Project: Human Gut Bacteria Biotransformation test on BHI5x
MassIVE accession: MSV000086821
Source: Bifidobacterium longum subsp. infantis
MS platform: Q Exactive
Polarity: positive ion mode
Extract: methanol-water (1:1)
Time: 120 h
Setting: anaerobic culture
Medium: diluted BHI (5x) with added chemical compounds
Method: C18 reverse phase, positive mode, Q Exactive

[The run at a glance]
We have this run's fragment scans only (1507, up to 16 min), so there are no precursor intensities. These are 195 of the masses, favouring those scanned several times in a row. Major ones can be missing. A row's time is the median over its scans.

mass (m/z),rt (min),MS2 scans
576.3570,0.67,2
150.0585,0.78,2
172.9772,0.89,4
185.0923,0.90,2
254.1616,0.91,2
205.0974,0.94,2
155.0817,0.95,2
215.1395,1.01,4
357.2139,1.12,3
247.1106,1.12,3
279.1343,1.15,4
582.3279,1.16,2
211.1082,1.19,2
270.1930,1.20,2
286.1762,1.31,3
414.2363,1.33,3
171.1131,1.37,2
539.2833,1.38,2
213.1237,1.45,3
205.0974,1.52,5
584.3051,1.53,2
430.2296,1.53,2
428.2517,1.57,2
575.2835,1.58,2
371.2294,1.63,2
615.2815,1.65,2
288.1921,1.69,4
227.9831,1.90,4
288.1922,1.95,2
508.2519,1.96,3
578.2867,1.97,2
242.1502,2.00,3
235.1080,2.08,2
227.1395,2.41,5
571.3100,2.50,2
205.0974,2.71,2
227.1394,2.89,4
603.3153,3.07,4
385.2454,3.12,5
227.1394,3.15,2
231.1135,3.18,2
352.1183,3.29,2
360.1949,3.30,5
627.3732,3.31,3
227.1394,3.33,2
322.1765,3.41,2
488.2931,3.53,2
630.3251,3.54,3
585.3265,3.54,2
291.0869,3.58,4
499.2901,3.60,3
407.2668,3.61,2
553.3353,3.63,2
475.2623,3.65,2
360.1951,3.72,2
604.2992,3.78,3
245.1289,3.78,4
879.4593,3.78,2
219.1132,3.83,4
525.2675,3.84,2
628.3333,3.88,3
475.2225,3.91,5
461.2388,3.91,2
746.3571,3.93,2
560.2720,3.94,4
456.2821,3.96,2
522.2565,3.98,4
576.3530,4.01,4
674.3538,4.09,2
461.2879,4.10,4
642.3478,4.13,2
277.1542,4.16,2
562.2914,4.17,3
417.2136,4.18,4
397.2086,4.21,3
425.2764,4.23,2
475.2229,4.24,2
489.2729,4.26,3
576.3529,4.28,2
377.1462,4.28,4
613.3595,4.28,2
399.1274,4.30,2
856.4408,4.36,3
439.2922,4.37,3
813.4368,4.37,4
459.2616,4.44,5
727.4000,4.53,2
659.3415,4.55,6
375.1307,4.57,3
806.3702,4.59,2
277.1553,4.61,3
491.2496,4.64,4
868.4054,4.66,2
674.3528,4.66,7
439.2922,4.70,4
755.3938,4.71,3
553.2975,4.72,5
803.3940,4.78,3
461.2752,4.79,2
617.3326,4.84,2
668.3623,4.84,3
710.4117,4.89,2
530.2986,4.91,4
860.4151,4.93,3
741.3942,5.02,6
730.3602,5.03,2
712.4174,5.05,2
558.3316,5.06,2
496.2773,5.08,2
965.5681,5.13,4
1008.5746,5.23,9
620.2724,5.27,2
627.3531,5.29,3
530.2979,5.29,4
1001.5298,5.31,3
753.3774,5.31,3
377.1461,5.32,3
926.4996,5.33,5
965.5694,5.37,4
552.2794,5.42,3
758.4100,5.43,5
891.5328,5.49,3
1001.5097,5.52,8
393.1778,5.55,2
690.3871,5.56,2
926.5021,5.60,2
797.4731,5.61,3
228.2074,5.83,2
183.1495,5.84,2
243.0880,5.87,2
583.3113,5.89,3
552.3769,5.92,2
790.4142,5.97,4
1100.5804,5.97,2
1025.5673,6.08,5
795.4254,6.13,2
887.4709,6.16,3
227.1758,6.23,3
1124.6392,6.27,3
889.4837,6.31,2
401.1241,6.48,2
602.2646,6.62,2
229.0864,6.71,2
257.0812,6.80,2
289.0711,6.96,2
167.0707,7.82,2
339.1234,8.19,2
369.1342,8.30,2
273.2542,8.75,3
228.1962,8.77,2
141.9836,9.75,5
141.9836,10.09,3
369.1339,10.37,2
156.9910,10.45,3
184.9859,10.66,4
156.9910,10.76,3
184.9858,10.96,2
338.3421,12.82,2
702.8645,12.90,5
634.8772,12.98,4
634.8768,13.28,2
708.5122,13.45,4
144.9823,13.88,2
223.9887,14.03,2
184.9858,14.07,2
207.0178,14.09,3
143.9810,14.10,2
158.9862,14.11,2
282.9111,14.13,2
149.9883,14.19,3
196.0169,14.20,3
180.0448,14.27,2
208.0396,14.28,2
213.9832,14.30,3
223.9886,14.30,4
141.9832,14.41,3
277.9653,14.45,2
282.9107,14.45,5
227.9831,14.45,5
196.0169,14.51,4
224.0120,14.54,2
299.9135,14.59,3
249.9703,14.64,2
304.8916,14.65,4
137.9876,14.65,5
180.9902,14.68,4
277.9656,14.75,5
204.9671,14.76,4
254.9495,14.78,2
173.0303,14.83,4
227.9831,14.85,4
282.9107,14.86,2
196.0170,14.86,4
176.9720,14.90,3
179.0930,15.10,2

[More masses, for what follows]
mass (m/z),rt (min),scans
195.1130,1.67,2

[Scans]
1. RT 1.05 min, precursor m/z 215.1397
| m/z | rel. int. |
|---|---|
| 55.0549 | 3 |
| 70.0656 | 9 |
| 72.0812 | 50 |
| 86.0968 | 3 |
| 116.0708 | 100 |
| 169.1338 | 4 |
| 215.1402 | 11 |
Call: C10H18N2O3, seen as [M+H]+. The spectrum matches Valylproline, CC(C)C(N)C(=O)N1CCCC1C(=O)O (MSI level 2).
Annotated peaks:
55.0549 C4H7+
70.0656 C4H8N+ pyrrolinium (proline/pyrrolidine immonium)
72.0812 C4H10N+ valine immonium
86.0968 C5H12N+
116.0708 C5H10NO2+ from *N1CCCC1C(=O)O
215.1402 C10H19N2O3+ (precursor)

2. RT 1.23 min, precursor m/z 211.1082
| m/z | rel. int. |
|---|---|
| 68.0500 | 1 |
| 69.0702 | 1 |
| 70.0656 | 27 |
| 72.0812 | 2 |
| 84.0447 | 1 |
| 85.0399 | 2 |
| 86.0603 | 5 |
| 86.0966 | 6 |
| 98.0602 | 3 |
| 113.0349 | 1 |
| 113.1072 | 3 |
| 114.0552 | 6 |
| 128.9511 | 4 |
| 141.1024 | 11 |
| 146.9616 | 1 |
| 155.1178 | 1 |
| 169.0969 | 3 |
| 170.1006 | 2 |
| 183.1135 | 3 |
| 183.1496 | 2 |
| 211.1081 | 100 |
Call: [M+H]+ of C10H14N2O3; a weak lead is Cyclic-Pro-hyp, O=C1C2CC(O)CN2C(=O)C2CCCN12 or something close to it.
Annotated peaks:
70.0656 C4H8N+
72.0812 C4H10N+
84.0447 C4H6NO+
85.0399 C3H5N2O+
86.0603 C4H8NO+
86.0966 C5H12N+
98.0602 C5H8NO+
113.0349 C4H5N2O2+
113.1072 C6H13N2+
114.0552 C5H8NO2+
141.1024 C7H13N2O+
169.0969 C8H13N2O2+
183.1135 C9H15N2O2+
211.1081 C10H15N2O3+ (precursor)

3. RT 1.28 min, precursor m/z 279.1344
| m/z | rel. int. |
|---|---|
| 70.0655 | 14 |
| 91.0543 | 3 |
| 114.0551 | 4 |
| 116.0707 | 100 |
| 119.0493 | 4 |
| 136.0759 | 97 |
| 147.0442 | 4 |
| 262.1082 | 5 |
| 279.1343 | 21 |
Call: Putatively tyrosyl-proline (C14H18N2O4, [M+H]+): N1(C(=O)C(N)Cc2ccc(O)cc2)CCCC1C(=O)O.
Annotated peaks:
70.0655 C4H8N+ pyrrolinium (proline/pyrrolidine immonium)
91.0543 C7H7+ benzyl/tropylium
114.0551 C5H8NO2+ from *N1CCCC1C(=O)O
116.0707 C5H10NO2+ from *N1CCCC1C(=O)O
119.0493 C8H7O+
136.0759 C8H10NO+ tyrosine immonium
147.0442 C9H7O2+
262.1082 C14H16NO4+
279.1343 C14H19N2O4+ (precursor)

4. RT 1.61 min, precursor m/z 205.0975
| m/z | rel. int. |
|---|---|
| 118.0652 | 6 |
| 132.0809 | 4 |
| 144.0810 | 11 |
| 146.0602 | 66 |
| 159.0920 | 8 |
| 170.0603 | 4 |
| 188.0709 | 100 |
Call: Level 2: Tryptophan | C11H12N2O2 | [M+H]+ | C(N)(Cc1c[nH]c2ccccc12)C(=O)O The isomer O=C(O)CNCc1c[nH]c2ccccc12 fits about as well.
Annotated peaks:
118.0652 C8H8N+
132.0809 C9H10N+
144.0810 C10H10N+
146.0602 C9H8NO+
159.0920 C10H11N2+
170.0603 C11H8NO+
188.0709 C11H10NO2+

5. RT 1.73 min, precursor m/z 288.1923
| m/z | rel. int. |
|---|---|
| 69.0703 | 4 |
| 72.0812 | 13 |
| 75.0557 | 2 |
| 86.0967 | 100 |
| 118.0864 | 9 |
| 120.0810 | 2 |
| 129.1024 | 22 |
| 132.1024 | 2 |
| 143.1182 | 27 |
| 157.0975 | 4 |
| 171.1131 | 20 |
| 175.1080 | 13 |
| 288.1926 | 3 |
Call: [M+H]+ of C13H25N3O4; a weak lead is Ile-Gly-Val, CCC(C)C(N)C(=O)NCC(=O)NC(C(=O)O)C(C)C or something close to it. Class: Polypeptides.
Annotated peaks:
69.0703 C5H9+
72.0812 C4H10N+
86.0967 C5H12N+
118.0864 C5H12NO2+
129.1024 C6H13N2O+
143.1182 C7H15N2O+
157.0975 C7H13N2O2+
171.1131 C8H15N2O2+
175.1080 C7H15N2O3+
288.1926 C13H26N3O4+ (precursor)

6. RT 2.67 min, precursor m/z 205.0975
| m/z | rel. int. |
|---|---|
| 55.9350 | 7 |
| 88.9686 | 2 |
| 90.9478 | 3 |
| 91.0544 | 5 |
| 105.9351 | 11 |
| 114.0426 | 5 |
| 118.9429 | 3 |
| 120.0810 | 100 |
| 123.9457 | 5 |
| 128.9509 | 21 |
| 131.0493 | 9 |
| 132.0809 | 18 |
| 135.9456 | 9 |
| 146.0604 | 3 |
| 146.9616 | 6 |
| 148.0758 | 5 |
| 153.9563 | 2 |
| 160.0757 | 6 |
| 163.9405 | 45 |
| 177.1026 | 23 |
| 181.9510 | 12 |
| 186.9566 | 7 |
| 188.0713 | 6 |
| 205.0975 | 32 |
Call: [M+H]+ of C11H12N2O2; a weak lead is O=C1CNC(=O)C(Cc2ccccc2)N1 or something close to it.
Annotated peaks:
91.0544 C7H7+
120.0810 C8H10N+
131.0493 C9H7O+
132.0809 C9H10N+
148.0758 C9H10NO+
160.0757 C10H10NO+
177.1026 C10H13N2O+
188.0713 C11H10NO2+
205.0975 C11H13N2O2+ (precursor)

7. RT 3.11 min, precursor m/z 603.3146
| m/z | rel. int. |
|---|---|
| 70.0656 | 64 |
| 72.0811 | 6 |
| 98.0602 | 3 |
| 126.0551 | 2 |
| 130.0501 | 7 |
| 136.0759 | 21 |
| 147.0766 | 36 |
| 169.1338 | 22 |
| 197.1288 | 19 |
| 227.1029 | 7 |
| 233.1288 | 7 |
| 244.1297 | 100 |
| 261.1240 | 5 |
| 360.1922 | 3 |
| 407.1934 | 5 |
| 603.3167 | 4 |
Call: [M+H]+ of C29H42N6O8; probably CC(C)C(N)C(=O)N1CCCC1C(=O)NC(Cc1ccc(O)cc1)C(=O)N1CCCC1C(=O)NC(CCC(N)=O)C(=O)O or a near isomer.
Annotated peaks:
70.0656 C4H8N+
72.0811 C4H10N+
130.0501 C5H8NO3+
136.0759 C8H10NO+
147.0766 C5H11N2O3+
169.1338 C9H17N2O+
197.1288 C10H17N2O2+
227.1029 C10H15N2O4+
233.1288 C13H17N2O2+
244.1297 C10H18N3O4+
261.1240 C14H17N2O3+
407.1934 C19H27N4O6+
603.3167 C29H43N6O8+ (precursor)

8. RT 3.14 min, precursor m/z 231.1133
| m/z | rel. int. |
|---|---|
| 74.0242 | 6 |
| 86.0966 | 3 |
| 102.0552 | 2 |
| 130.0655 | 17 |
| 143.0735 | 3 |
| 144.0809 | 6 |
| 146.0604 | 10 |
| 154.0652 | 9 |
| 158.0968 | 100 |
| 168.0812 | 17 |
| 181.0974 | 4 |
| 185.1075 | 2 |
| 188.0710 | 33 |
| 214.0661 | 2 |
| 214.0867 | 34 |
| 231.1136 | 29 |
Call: Putatively Tetrahydroharman-3-carboxylic acid (C13H14N2O2, [M+H]+): CC1NC(C(=O)O)Cc2c1[nH]c1ccccc21.
Annotated peaks:
74.0242 C2H4NO2+
102.0552 C4H8NO2+
130.0655 C9H8N+ indolylmethyl (quinolinium)
144.0809 C10H10N+
146.0604 C9H8NO+
154.0652 C11H8N+
158.0968 C11H12N+
168.0812 C12H10N+
185.1075 C12H13N2+
188.0710 C11H10NO2+
214.0867 C13H12NO2+
231.1136 C13H15N2O2+ (precursor)

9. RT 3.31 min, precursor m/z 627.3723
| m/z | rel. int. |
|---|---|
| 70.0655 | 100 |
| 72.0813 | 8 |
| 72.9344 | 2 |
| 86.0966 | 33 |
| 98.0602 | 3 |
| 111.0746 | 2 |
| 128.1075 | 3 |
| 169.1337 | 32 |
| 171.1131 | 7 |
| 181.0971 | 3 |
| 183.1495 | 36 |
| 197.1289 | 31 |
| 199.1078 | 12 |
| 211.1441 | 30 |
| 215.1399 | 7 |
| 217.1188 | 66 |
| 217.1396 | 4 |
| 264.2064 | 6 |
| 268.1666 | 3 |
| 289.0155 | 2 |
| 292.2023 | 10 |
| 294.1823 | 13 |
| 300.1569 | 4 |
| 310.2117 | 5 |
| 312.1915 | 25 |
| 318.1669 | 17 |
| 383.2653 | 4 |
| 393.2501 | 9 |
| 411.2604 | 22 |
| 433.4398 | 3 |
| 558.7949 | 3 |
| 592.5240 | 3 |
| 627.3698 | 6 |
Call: [M+H]+ of C29H50N6O9; a weak lead is CCC(C)C(NC(=O)C1CCCN1C(=O)C(N)C(C)C)C(=O)NC(C(=O)N1CCCC1C(=O)NC(C(=O)O)C(C)O)C(C)O or something close to it. Class: Polypeptides.
Annotated peaks:
70.0655 C4H8N+
72.0813 C4H10N+
86.0966 C5H12N+
169.1337 C9H17N2O+
171.1131 C8H15N2O2+
183.1495 C10H19N2O+
197.1289 C10H17N2O2+
199.1078 C9H15N2O3+
211.1441 C11H19N2O2+
215.1399 C10H19N2O3+
217.1188 C9H17N2O4+
292.2023 C16H26N3O2+
294.1823 C15H24N3O3+
312.1915 C15H26N3O4+
318.1669 C13H24N3O6+
627.3698 C29H51N6O9+ (precursor)
Ranked candidates for C29H50N6O9 [M+H]+:
CCC(C)C(NC(=O)C1CCCN1C(=O)C(N)C(C)C)C(=O)NC(C(=O)N1CCCC1C(=O)NC(C(=O)O)C(C)O)C(C)O (0.12)
CC(C)CC(NC(=O)C1CCCN1C(=O)C(N)C(C)C)C(=O)NC(C(=O)N1CCCC1C(=O)NC(C(=O)O)C(C)O)C(C)O (in silico) (0.03)
not listed (0.85)

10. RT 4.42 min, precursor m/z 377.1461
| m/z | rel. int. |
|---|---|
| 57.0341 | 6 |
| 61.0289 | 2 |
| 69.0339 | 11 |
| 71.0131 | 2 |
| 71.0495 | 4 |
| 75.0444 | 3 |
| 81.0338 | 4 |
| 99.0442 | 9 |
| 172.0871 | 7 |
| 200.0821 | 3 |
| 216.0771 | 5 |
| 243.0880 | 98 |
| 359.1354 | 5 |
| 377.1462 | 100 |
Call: Level 2: Riboflavin | C17H20N4O6 | [M+H]+ | Cc1cc2nc3c(O)nc(=O)nc-3n(CC(O)C(O)C(O)CO)c2cc1C.
Annotated peaks:
57.0341 C3H5O+
61.0289 C2H5O2+
69.0339 C4H5O+
71.0131 C3H3O2+
71.0495 C4H7O+
75.0444 C3H7O2+
81.0338 C5H5O+
99.0442 C5H7O2+
172.0871 C10H10N3+
200.0821 C11H10N3O+
216.0771 C11H10N3O2+
243.0880 C12H11N4O2+ from *n1c2nc(=O)nc(O)c-2nc2cc(C)c(C)cc21
359.1354 C17H19N4O5+
377.1462 C17H21N4O6+ (precursor)

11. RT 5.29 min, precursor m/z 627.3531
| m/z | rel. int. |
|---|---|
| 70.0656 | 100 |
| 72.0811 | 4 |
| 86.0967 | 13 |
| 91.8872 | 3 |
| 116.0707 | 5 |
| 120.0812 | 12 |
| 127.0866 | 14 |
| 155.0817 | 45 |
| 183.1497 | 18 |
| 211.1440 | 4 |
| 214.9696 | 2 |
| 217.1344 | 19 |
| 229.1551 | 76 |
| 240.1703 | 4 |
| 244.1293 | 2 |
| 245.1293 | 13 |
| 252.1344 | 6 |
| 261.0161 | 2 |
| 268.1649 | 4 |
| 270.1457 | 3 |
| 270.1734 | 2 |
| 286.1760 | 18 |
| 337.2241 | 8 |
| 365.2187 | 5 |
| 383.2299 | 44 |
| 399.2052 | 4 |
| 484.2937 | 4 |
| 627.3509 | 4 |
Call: [M+H]+ of C32H46N6O7; probably Isoleucine, L-prolyl-phenylalanyl-prolylglycyl-prolyl-, CCC(C)C(NC(=O)C1CCCN1C(=O)CNC(=O)C1CCCN1C(=O)C(Cc1ccccc1)NC(=O)C1CCCN1)C(=O)O or a near isomer. Class: Polypeptides.
Annotated peaks:
70.0656 C4H8N+
86.0967 C5H12N+
116.0707 C5H10NO2+
120.0812 C8H10N+
127.0866 C6H11N2O+
155.0817 C7H11N2O2+
183.1497 C10H19N2O+
217.1344 C13H17N2O+
229.1551 C11H21N2O3+
240.1703 C12H22N3O2+
245.1293 C14H17N2O2+
252.1344 C12H18N3O3+
286.1760 C13H24N3O4+
337.2241 C17H29N4O3+
365.2187 C18H29N4O4+
383.2299 C18H31N4O5+
627.3509 C32H47N6O7+ (precursor)

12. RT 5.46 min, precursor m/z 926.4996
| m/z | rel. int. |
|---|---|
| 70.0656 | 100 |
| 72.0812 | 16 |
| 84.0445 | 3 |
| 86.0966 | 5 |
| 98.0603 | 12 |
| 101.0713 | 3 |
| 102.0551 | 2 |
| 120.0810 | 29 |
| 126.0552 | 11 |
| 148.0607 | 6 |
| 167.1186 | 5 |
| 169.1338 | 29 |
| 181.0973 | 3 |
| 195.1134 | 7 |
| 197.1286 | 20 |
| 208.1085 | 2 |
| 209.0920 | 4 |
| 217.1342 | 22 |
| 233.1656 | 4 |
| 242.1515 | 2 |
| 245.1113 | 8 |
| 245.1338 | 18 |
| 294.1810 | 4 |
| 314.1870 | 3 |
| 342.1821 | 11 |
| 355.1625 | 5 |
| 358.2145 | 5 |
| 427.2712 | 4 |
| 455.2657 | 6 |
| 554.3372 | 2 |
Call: [M+H]+ of C45H67N9O12; a weak lead is CCC(C)C(NC(=O)C(Cc1ccccc1)NC(=O)C1CCCN1C(=O)C1CCCN1C(=O)C(N)C(C)C)C(=O)NC(CCC(N)=O)C(=O)N1CCCC1C(=O)NC(CCC(=O)O)C(=O)O or something close to it.
Annotated peaks:
70.0656 C4H8N+
72.0812 C4H10N+
86.0966 C5H12N+
98.0603 C5H8NO+
120.0810 C8H10N+
126.0552 C6H8NO2+
148.0607 C5H10NO4+
167.1186 C9H15N2O+
169.1338 C9H17N2O+
195.1134 C10H15N2O2+
197.1286 C10H17N2O2+
209.0920 C10H13N2O3+
217.1342 C13H17N2O+
245.1338 C19H17+
342.1821 C19H24N3O3+
427.2712 C24H35N4O3+
Ranked candidates for C45H67N9O12 [M+H]+:
CCC(C)C(NC(=O)C(Cc1ccccc1)NC(=O)C1CCCN1C(=O)C1CCCN1C(=O)C(N)C(C)C)C(=O)NC(CCC(N)=O)C(=O)N1CCCC1C(=O)NC(CCC(=O)O)C(=O)O (0.15)
CC(C)CC(NC(=O)C(Cc1ccccc1)NC(=O)C1CCCN1C(=O)C1CCCN1C(=O)C(N)C(C)C)C(=O)NC(CCC(N)=O)C(=O)N1CCCC1C(=O)NC(CCC(=O)O)C(=O)O (in silico) (0.04)
not listed (0.81)

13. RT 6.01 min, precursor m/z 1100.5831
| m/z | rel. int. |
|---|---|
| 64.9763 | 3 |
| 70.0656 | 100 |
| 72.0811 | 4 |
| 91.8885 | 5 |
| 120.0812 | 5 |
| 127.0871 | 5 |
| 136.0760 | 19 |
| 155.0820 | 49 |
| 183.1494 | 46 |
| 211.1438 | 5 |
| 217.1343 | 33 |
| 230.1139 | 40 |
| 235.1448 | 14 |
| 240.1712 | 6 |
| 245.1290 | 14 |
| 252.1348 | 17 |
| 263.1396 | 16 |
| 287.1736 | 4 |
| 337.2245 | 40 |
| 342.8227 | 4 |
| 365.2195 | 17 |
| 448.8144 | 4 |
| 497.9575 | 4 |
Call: [M+H]+ of C55H77N11O13; a weak lead is CCC(C)C(NC(=O)C1CCCN1C(=O)CNC(=O)C1CCCN1C(=O)C(Cc1ccccc1)NC(=O)C1CCCN1C(=O)C(Cc1ccc(O)cc1)NC(=O)C(N)C(C)C)C(=O)N1CCCC1C(=O)NC(CC(N)=O)C(=O)O or something close to it.
Annotated peaks:
70.0656 C4H8N+
120.0812 C8H10N+
127.0871 C6H11N2O+
136.0760 C8H10NO+
155.0820 C7H11N2O2+
183.1494 C10H19N2O+
211.1438 C11H19N2O2+
217.1343 C13H17N2O+
230.1139 C9H16N3O4+
235.1448 C13H19N2O2+
240.1712 C12H22N3O2+
245.1290 C14H17N2O2+
252.1348 C12H18N3O3+
263.1396 C14H19N2O3+
337.2245 C17H29N4O3+

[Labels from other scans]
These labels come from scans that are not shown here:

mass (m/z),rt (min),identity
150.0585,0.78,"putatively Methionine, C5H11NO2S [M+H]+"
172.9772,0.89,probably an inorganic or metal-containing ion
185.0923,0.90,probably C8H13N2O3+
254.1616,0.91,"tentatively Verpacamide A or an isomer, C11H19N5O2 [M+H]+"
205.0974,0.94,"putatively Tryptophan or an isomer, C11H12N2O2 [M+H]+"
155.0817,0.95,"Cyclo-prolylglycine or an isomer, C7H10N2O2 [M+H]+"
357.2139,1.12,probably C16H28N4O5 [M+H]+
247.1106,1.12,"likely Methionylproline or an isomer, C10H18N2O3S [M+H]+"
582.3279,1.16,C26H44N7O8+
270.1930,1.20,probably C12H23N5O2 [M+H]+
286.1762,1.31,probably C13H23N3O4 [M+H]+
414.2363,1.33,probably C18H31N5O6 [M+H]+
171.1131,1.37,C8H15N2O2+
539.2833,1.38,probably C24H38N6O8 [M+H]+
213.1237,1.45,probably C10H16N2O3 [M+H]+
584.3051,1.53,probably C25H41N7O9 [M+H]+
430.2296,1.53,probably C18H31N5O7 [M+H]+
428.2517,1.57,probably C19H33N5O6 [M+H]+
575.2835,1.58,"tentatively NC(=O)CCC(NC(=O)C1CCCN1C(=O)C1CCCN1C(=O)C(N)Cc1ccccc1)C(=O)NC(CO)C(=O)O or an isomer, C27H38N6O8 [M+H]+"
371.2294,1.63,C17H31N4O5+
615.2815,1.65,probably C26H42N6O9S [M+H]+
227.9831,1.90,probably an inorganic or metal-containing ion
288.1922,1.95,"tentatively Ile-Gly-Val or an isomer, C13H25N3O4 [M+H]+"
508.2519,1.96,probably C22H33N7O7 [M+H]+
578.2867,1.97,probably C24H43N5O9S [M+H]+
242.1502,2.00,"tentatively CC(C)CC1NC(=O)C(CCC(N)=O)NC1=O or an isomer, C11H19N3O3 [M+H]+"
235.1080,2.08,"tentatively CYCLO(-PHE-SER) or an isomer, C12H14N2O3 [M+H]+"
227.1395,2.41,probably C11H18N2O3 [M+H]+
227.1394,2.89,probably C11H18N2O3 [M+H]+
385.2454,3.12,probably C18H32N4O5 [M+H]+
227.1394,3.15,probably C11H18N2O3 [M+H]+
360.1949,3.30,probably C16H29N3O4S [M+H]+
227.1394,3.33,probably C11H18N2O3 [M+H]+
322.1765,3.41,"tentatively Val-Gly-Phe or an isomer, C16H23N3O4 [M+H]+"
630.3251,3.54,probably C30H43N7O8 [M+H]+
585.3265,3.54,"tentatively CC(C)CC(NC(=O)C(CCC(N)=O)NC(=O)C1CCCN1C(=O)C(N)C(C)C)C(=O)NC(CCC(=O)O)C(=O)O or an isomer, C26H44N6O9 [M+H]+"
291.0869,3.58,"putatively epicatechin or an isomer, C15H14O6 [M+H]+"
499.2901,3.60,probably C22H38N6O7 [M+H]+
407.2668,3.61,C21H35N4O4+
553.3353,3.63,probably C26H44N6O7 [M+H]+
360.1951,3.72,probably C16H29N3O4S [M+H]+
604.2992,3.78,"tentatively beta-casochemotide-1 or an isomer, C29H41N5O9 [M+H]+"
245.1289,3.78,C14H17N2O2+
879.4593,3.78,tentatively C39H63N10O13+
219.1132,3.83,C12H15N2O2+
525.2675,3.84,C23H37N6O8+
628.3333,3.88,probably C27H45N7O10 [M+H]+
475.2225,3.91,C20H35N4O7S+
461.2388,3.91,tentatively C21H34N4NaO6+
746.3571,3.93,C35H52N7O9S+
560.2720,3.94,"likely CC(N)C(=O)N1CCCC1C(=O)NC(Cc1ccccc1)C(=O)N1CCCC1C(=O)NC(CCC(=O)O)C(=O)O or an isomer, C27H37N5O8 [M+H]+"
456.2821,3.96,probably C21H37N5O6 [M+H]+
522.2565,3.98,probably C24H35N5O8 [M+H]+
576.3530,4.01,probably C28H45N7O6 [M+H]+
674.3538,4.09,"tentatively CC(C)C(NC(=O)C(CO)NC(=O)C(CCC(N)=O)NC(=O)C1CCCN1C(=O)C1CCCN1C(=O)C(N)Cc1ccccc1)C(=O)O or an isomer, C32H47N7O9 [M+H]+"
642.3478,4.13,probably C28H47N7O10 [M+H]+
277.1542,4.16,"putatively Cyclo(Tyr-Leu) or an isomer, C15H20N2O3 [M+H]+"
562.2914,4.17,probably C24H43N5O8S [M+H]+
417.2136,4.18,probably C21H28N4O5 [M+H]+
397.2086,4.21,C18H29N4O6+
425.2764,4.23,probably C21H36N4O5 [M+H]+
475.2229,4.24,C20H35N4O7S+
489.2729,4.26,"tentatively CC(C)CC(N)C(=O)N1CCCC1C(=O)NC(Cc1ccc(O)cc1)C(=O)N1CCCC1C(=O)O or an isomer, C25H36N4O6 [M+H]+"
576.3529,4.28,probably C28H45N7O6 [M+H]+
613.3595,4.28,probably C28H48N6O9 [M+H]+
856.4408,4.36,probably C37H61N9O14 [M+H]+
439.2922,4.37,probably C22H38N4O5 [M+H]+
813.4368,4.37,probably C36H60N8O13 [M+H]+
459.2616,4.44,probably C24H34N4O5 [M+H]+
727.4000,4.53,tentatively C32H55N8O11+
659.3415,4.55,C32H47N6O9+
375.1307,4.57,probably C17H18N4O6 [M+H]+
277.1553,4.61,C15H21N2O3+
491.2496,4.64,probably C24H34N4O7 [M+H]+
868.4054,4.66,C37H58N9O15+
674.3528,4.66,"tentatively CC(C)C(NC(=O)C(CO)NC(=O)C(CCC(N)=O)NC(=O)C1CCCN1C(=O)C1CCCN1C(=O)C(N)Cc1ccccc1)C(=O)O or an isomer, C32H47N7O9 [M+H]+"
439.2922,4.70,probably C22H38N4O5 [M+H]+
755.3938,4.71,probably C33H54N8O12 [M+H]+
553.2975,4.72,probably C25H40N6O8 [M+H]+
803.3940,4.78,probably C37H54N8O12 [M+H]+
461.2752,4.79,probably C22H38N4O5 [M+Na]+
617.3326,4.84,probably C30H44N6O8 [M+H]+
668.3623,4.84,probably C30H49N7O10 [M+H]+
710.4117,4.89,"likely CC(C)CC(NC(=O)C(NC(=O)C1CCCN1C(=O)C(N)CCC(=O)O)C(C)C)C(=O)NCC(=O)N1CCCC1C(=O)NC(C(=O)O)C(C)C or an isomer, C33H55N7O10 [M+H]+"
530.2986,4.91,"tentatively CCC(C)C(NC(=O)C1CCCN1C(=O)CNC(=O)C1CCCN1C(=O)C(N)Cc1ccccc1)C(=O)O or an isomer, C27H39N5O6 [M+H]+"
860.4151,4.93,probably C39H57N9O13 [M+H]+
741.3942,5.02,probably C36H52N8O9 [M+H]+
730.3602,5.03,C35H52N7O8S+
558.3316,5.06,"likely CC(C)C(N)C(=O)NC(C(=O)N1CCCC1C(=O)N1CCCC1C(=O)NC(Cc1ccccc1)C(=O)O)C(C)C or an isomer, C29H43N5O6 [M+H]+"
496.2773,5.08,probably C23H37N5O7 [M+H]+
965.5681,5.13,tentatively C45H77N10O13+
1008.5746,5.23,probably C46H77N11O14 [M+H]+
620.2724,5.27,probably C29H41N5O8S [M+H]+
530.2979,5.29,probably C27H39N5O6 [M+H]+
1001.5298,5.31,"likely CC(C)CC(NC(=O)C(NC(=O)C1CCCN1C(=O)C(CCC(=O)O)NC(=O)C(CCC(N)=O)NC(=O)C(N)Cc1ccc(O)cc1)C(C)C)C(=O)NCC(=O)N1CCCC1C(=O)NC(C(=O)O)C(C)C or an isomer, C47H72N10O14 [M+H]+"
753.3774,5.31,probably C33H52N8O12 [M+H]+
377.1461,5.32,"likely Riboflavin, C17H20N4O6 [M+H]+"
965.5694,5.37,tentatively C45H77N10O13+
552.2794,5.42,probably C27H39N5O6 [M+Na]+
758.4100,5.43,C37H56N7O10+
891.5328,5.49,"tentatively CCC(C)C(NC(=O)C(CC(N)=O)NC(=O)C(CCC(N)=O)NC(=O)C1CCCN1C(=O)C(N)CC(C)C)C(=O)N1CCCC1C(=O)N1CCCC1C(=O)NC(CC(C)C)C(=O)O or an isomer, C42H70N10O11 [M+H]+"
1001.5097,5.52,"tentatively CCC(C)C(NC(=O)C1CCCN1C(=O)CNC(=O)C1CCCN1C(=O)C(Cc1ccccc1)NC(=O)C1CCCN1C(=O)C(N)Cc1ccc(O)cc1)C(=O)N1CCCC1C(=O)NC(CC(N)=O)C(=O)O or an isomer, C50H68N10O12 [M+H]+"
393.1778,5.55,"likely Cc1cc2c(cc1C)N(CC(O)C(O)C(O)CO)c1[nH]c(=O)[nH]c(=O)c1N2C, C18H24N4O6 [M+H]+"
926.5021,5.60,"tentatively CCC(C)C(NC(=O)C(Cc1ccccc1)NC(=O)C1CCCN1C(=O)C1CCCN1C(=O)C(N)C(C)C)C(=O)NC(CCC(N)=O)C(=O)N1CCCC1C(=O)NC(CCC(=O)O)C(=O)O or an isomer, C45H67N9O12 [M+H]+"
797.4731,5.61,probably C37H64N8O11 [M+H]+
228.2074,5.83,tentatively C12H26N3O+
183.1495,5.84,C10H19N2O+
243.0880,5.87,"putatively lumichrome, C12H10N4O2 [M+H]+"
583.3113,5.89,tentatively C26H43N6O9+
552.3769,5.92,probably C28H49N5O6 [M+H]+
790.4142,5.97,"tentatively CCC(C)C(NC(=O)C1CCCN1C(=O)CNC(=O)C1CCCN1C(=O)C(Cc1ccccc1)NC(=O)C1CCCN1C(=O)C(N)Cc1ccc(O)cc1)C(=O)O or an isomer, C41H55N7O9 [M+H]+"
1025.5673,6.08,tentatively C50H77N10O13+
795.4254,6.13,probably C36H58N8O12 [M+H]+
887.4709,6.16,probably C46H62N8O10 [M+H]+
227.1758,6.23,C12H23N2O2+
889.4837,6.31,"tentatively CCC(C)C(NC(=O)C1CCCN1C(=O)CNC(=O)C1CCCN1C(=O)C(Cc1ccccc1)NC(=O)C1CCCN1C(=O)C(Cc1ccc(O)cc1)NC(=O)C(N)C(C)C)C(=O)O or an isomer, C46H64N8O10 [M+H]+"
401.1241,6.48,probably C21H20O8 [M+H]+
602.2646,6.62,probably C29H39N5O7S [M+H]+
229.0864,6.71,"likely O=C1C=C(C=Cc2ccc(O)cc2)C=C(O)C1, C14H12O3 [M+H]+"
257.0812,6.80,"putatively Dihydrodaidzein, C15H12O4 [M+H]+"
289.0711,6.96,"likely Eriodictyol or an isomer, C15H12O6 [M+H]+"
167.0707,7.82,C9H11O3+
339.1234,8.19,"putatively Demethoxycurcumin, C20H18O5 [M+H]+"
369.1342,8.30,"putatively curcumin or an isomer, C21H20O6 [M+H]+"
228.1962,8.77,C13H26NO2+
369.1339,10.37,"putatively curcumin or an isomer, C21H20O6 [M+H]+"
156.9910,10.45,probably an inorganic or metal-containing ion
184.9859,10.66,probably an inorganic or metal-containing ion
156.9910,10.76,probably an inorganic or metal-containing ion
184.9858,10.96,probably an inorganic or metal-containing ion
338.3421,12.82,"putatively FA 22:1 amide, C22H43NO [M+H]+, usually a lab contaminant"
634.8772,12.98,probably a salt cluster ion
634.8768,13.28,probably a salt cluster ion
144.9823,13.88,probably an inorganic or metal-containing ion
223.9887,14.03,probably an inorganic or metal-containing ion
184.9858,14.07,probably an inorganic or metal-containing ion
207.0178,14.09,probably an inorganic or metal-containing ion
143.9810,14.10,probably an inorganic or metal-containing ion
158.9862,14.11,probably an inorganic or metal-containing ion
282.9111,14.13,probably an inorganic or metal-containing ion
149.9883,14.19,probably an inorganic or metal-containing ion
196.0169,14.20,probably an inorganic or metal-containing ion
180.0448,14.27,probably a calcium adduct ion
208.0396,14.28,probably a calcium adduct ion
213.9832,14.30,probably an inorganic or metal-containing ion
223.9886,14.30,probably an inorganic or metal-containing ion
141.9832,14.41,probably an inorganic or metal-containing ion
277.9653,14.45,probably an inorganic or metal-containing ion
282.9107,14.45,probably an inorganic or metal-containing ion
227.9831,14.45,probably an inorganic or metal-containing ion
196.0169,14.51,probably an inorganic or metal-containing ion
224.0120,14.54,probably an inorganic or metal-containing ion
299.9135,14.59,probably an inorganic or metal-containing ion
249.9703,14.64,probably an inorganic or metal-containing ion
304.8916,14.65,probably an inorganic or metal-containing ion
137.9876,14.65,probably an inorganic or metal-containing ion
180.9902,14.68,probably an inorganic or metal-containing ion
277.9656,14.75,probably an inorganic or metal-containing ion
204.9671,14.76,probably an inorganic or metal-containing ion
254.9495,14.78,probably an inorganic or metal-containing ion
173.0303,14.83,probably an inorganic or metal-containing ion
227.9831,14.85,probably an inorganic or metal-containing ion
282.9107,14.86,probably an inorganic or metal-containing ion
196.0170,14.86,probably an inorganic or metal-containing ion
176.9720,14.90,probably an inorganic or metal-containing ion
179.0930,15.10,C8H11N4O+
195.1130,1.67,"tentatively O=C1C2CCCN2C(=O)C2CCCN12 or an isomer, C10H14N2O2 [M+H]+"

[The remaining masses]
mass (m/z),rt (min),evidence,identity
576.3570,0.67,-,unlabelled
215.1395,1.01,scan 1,"putatively Valylproline, C10H18N2O3 [M+H]+"
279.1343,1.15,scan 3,"putatively tyrosyl-proline, C14H18N2O4 [M+H]+"
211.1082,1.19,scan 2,"tentatively Cyclic-Pro-hyp or an isomer, C10H14N2O3 [M+H]+"
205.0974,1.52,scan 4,"putatively Tryptophan or an isomer, C11H12N2O2 [M+H]+"
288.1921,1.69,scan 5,"tentatively Ile-Gly-Val or an isomer, C13H25N3O4 [M+H]+"
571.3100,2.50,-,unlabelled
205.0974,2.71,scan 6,"tentatively O=C1CNC(=O)C(Cc2ccccc2)N1 or an isomer, C11H12N2O2 [M+H]+"
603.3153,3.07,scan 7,"likely CC(C)C(N)C(=O)N1CCCC1C(=O)NC(Cc1ccc(O)cc1)C(=O)N1CCCC1C(=O)NC(CCC(N)=O)C(=O)O or an isomer, C29H42N6O8 [M+H]+"
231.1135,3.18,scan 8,"putatively Tetrahydroharman-3-carboxylic acid, C13H14N2O2 [M+H]+"
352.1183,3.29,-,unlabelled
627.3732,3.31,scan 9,"tentatively CCC(C)C(NC(=O)C1CCCN1C(=O)C(N)C(C)C)C(=O)NC(C(=O)N1CCCC1C(=O)NC(C(=O)O)C(C)O)C(C)O or an isomer, C29H50N6O9 [M+H]+"
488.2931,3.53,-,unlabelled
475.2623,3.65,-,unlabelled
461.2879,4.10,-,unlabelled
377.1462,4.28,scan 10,"putatively Riboflavin, C17H20N4O6 [M+H]+"
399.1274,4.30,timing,probably [M+Na]+ of the molecule that gives 377.1462 (putatively Riboflavin)
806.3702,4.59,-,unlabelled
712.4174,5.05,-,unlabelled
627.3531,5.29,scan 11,"likely Isoleucine, L-prolyl-phenylalanyl-prolylglycyl-prolyl- or an isomer, C32H46N6O7 [M+H]+"
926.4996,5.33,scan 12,"tentatively CCC(C)C(NC(=O)C(Cc1ccccc1)NC(=O)C1CCCN1C(=O)C1CCCN1C(=O)C(N)C(C)C)C(=O)NC(CCC(N)=O)C(=O)N1CCCC1C(=O)NC(CCC(=O)O)C(=O)O or an isomer, C45H67N9O12 [M+H]+"
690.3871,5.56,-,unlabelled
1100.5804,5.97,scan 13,"tentatively CCC(C)C(NC(=O)C1CCCN1C(=O)CNC(=O)C1CCCN1C(=O)C(Cc1ccccc1)NC(=O)C1CCCN1C(=O)C(Cc1ccc(O)cc1)NC(=O)C(N)C(C)C)C(=O)N1CCCC1C(=O)NC(CC(N)=O)C(=O)O or an isomer, C55H77N11O13 [M+H]+"
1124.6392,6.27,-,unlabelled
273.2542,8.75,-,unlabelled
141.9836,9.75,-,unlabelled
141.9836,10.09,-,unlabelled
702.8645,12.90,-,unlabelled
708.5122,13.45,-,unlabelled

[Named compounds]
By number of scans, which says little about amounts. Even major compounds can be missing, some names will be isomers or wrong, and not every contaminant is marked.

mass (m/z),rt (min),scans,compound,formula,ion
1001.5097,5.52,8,tentatively CCC(C)C(NC(=O)C1CCCN1C(=O)CNC(=O)C1CCCN1C(=O)C(Cc1ccccc1)NC(=O)C1CCCN1C(=O)C(N)Cc1ccc(O)cc1)C(=O)N1CCCC1C(=O)NC(CC(N)=O)C(=O)O or an isomer,C50H68N10O12,[M+H]+
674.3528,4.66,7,tentatively CC(C)C(NC(=O)C(CO)NC(=O)C(CCC(N)=O)NC(=O)C1CCCN1C(=O)C1CCCN1C(=O)C(N)Cc1ccccc1)C(=O)O or an isomer,C32H47N7O9,[M+H]+
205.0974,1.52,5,putatively Tryptophan or an isomer,C11H12N2O2,[M+H]+
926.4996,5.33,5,tentatively CCC(C)C(NC(=O)C(Cc1ccccc1)NC(=O)C1CCCN1C(=O)C1CCCN1C(=O)C(N)C(C)C)C(=O)NC(CCC(N)=O)C(=O)N1CCCC1C(=O)NC(CCC(=O)O)C(=O)O or an isomer,C45H67N9O12,[M+H]+
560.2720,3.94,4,likely CC(N)C(=O)N1CCCC1C(=O)NC(Cc1ccccc1)C(=O)N1CCCC1C(=O)NC(CCC(=O)O)C(=O)O or an isomer,C27H37N5O8,[M+H]+
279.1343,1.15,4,putatively tyrosyl-proline,C14H18N2O4,[M+H]+
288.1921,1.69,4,tentatively Ile-Gly-Val or an isomer,C13H25N3O4,[M+H]+
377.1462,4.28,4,putatively Riboflavin,C17H20N4O6,[M+H]+
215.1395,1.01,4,putatively Valylproline,C10H18N2O3,[M+H]+
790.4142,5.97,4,tentatively CCC(C)C(NC(=O)C1CCCN1C(=O)CNC(=O)C1CCCN1C(=O)C(Cc1ccccc1)NC(=O)C1CCCN1C(=O)C(N)Cc1ccc(O)cc1)C(=O)O or an isomer,C41H55N7O9,[M+H]+
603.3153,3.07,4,likely CC(C)C(N)C(=O)N1CCCC1C(=O)NC(Cc1ccc(O)cc1)C(=O)N1CCCC1C(=O)NC(CCC(N)=O)C(=O)O or an isomer,C29H42N6O8,[M+H]+
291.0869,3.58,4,putatively epicatechin or an isomer,C15H14O6,[M+H]+
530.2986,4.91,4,tentatively CCC(C)C(NC(=O)C1CCCN1C(=O)CNC(=O)C1CCCN1C(=O)C(N)Cc1ccccc1)C(=O)O or an isomer,C27H39N5O6,[M+H]+
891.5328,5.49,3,tentatively CCC(C)C(NC(=O)C(CC(N)=O)NC(=O)C(CCC(N)=O)NC(=O)C1CCCN1C(=O)C(N)CC(C)C)C(=O)N1CCCC1C(=O)N1CCCC1C(=O)NC(CC(C)C)C(=O)O or an isomer,C42H70N10O11,[M+H]+
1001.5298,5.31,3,likely CC(C)CC(NC(=O)C(NC(=O)C1CCCN1C(=O)C(CCC(=O)O)NC(=O)C(CCC(N)=O)NC(=O)C(N)Cc1ccc(O)cc1)C(C)C)C(=O)NCC(=O)N1CCCC1C(=O)NC(C(=O)O)C(C)C or an isomer,C47H72N10O14,[M+H]+
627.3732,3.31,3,tentatively CCC(C)C(NC(=O)C1CCCN1C(=O)C(N)C(C)C)C(=O)NC(C(=O)N1CCCC1C(=O)NC(C(=O)O)C(C)O)C(C)O or an isomer,C29H50N6O9,[M+H]+
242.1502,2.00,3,tentatively CC(C)CC1NC(=O)C(CCC(N)=O)NC1=O or an isomer,C11H19N3O3,[M+H]+
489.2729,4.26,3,tentatively CC(C)CC(N)C(=O)N1CCCC1C(=O)NC(Cc1ccc(O)cc1)C(=O)N1CCCC1C(=O)O or an isomer,C25H36N4O6,[M+H]+
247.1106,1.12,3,likely Methionylproline or an isomer,C10H18N2O3S,[M+H]+
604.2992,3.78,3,tentatively beta-casochemotide-1 or an isomer,C29H41N5O9,[M+H]+
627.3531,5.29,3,"likely Isoleucine, L-prolyl-phenylalanyl-prolylglycyl-prolyl- or an isomer",C32H46N6O7,[M+H]+
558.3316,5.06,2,likely CC(C)C(N)C(=O)NC(C(=O)N1CCCC1C(=O)N1CCCC1C(=O)NC(Cc1ccccc1)C(=O)O)C(C)C or an isomer,C29H43N5O6,[M+H]+
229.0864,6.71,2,likely O=C1C=C(C=Cc2ccc(O)cc2)C=C(O)C1,C14H12O3,[M+H]+
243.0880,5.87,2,putatively lumichrome,C12H10N4O2,[M+H]+
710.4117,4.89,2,likely CC(C)CC(NC(=O)C(NC(=O)C1CCCN1C(=O)C(N)CCC(=O)O)C(C)C)C(=O)NCC(=O)N1CCCC1C(=O)NC(C(=O)O)C(C)C or an isomer,C33H55N7O10,[M+H]+
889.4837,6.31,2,tentatively CCC(C)C(NC(=O)C1CCCN1C(=O)CNC(=O)C1CCCN1C(=O)C(Cc1ccccc1)NC(=O)C1CCCN1C(=O)C(Cc1ccc(O)cc1)NC(=O)C(N)C(C)C)C(=O)O or an isomer,C46H64N8O10,[M+H]+
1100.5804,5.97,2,tentatively CCC(C)C(NC(=O)C1CCCN1C(=O)CNC(=O)C1CCCN1C(=O)C(Cc1ccccc1)NC(=O)C1CCCN1C(=O)C(Cc1ccc(O)cc1)NC(=O)C(N)C(C)C)C(=O)N1CCCC1C(=O)NC(CC(N)=O)C(=O)O or an isomer,C55H77N11O13,[M+H]+
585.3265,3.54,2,tentatively CC(C)CC(NC(=O)C(CCC(N)=O)NC(=O)C1CCCN1C(=O)C(N)C(C)C)C(=O)NC(CCC(=O)O)C(=O)O or an isomer,C26H44N6O9,[M+H]+
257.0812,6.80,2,putatively Dihydrodaidzein,C15H12O4,[M+H]+
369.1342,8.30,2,putatively curcumin or an isomer,C21H20O6,[M+H]+
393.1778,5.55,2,likely Cc1cc2c(cc1C)N(CC(O)C(O)C(O)CO)c1[nH]c(=O)[nH]c(=O)c1N2C,C18H24N4O6,[M+H]+
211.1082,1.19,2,tentatively Cyclic-Pro-hyp or an isomer,C10H14N2O3,[M+H]+
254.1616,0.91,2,tentatively Verpacamide A or an isomer,C11H19N5O2,[M+H]+
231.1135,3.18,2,putatively Tetrahydroharman-3-carboxylic acid,C13H14N2O2,[M+H]+
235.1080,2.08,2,tentatively CYCLO(-PHE-SER) or an isomer,C12H14N2O3,[M+H]+
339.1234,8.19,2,putatively Demethoxycurcumin,C20H18O5,[M+H]+
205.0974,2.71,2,tentatively O=C1CNC(=O)C(Cc2ccccc2)N1 or an isomer,C11H12N2O2,[M+H]+
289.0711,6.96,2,likely Eriodictyol or an isomer,C15H12O6,[M+H]+
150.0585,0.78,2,putatively Methionine,C5H11NO2S,[M+H]+
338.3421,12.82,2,"putatively FA 22:1 amide, usually a lab contaminant",C22H43NO,[M+H]+
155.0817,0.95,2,Cyclo-prolylglycine or an isomer,C7H10N2O2,[M+H]+
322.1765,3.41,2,tentatively Val-Gly-Phe or an isomer,C16H23N3O4,[M+H]+
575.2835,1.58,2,tentatively NC(=O)CCC(NC(=O)C1CCCN1C(=O)C1CCCN1C(=O)C(N)Cc1ccccc1)C(=O)NC(CO)C(=O)O or an isomer,C27H38N6O8,[M+H]+
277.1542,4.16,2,putatively Cyclo(Tyr-Leu) or an isomer,C15H20N2O3,[M+H]+
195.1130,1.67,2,tentatively O=C1C2CCCN2C(=O)C2CCCN12 or an isomer,C10H14N2O2,[M+H]+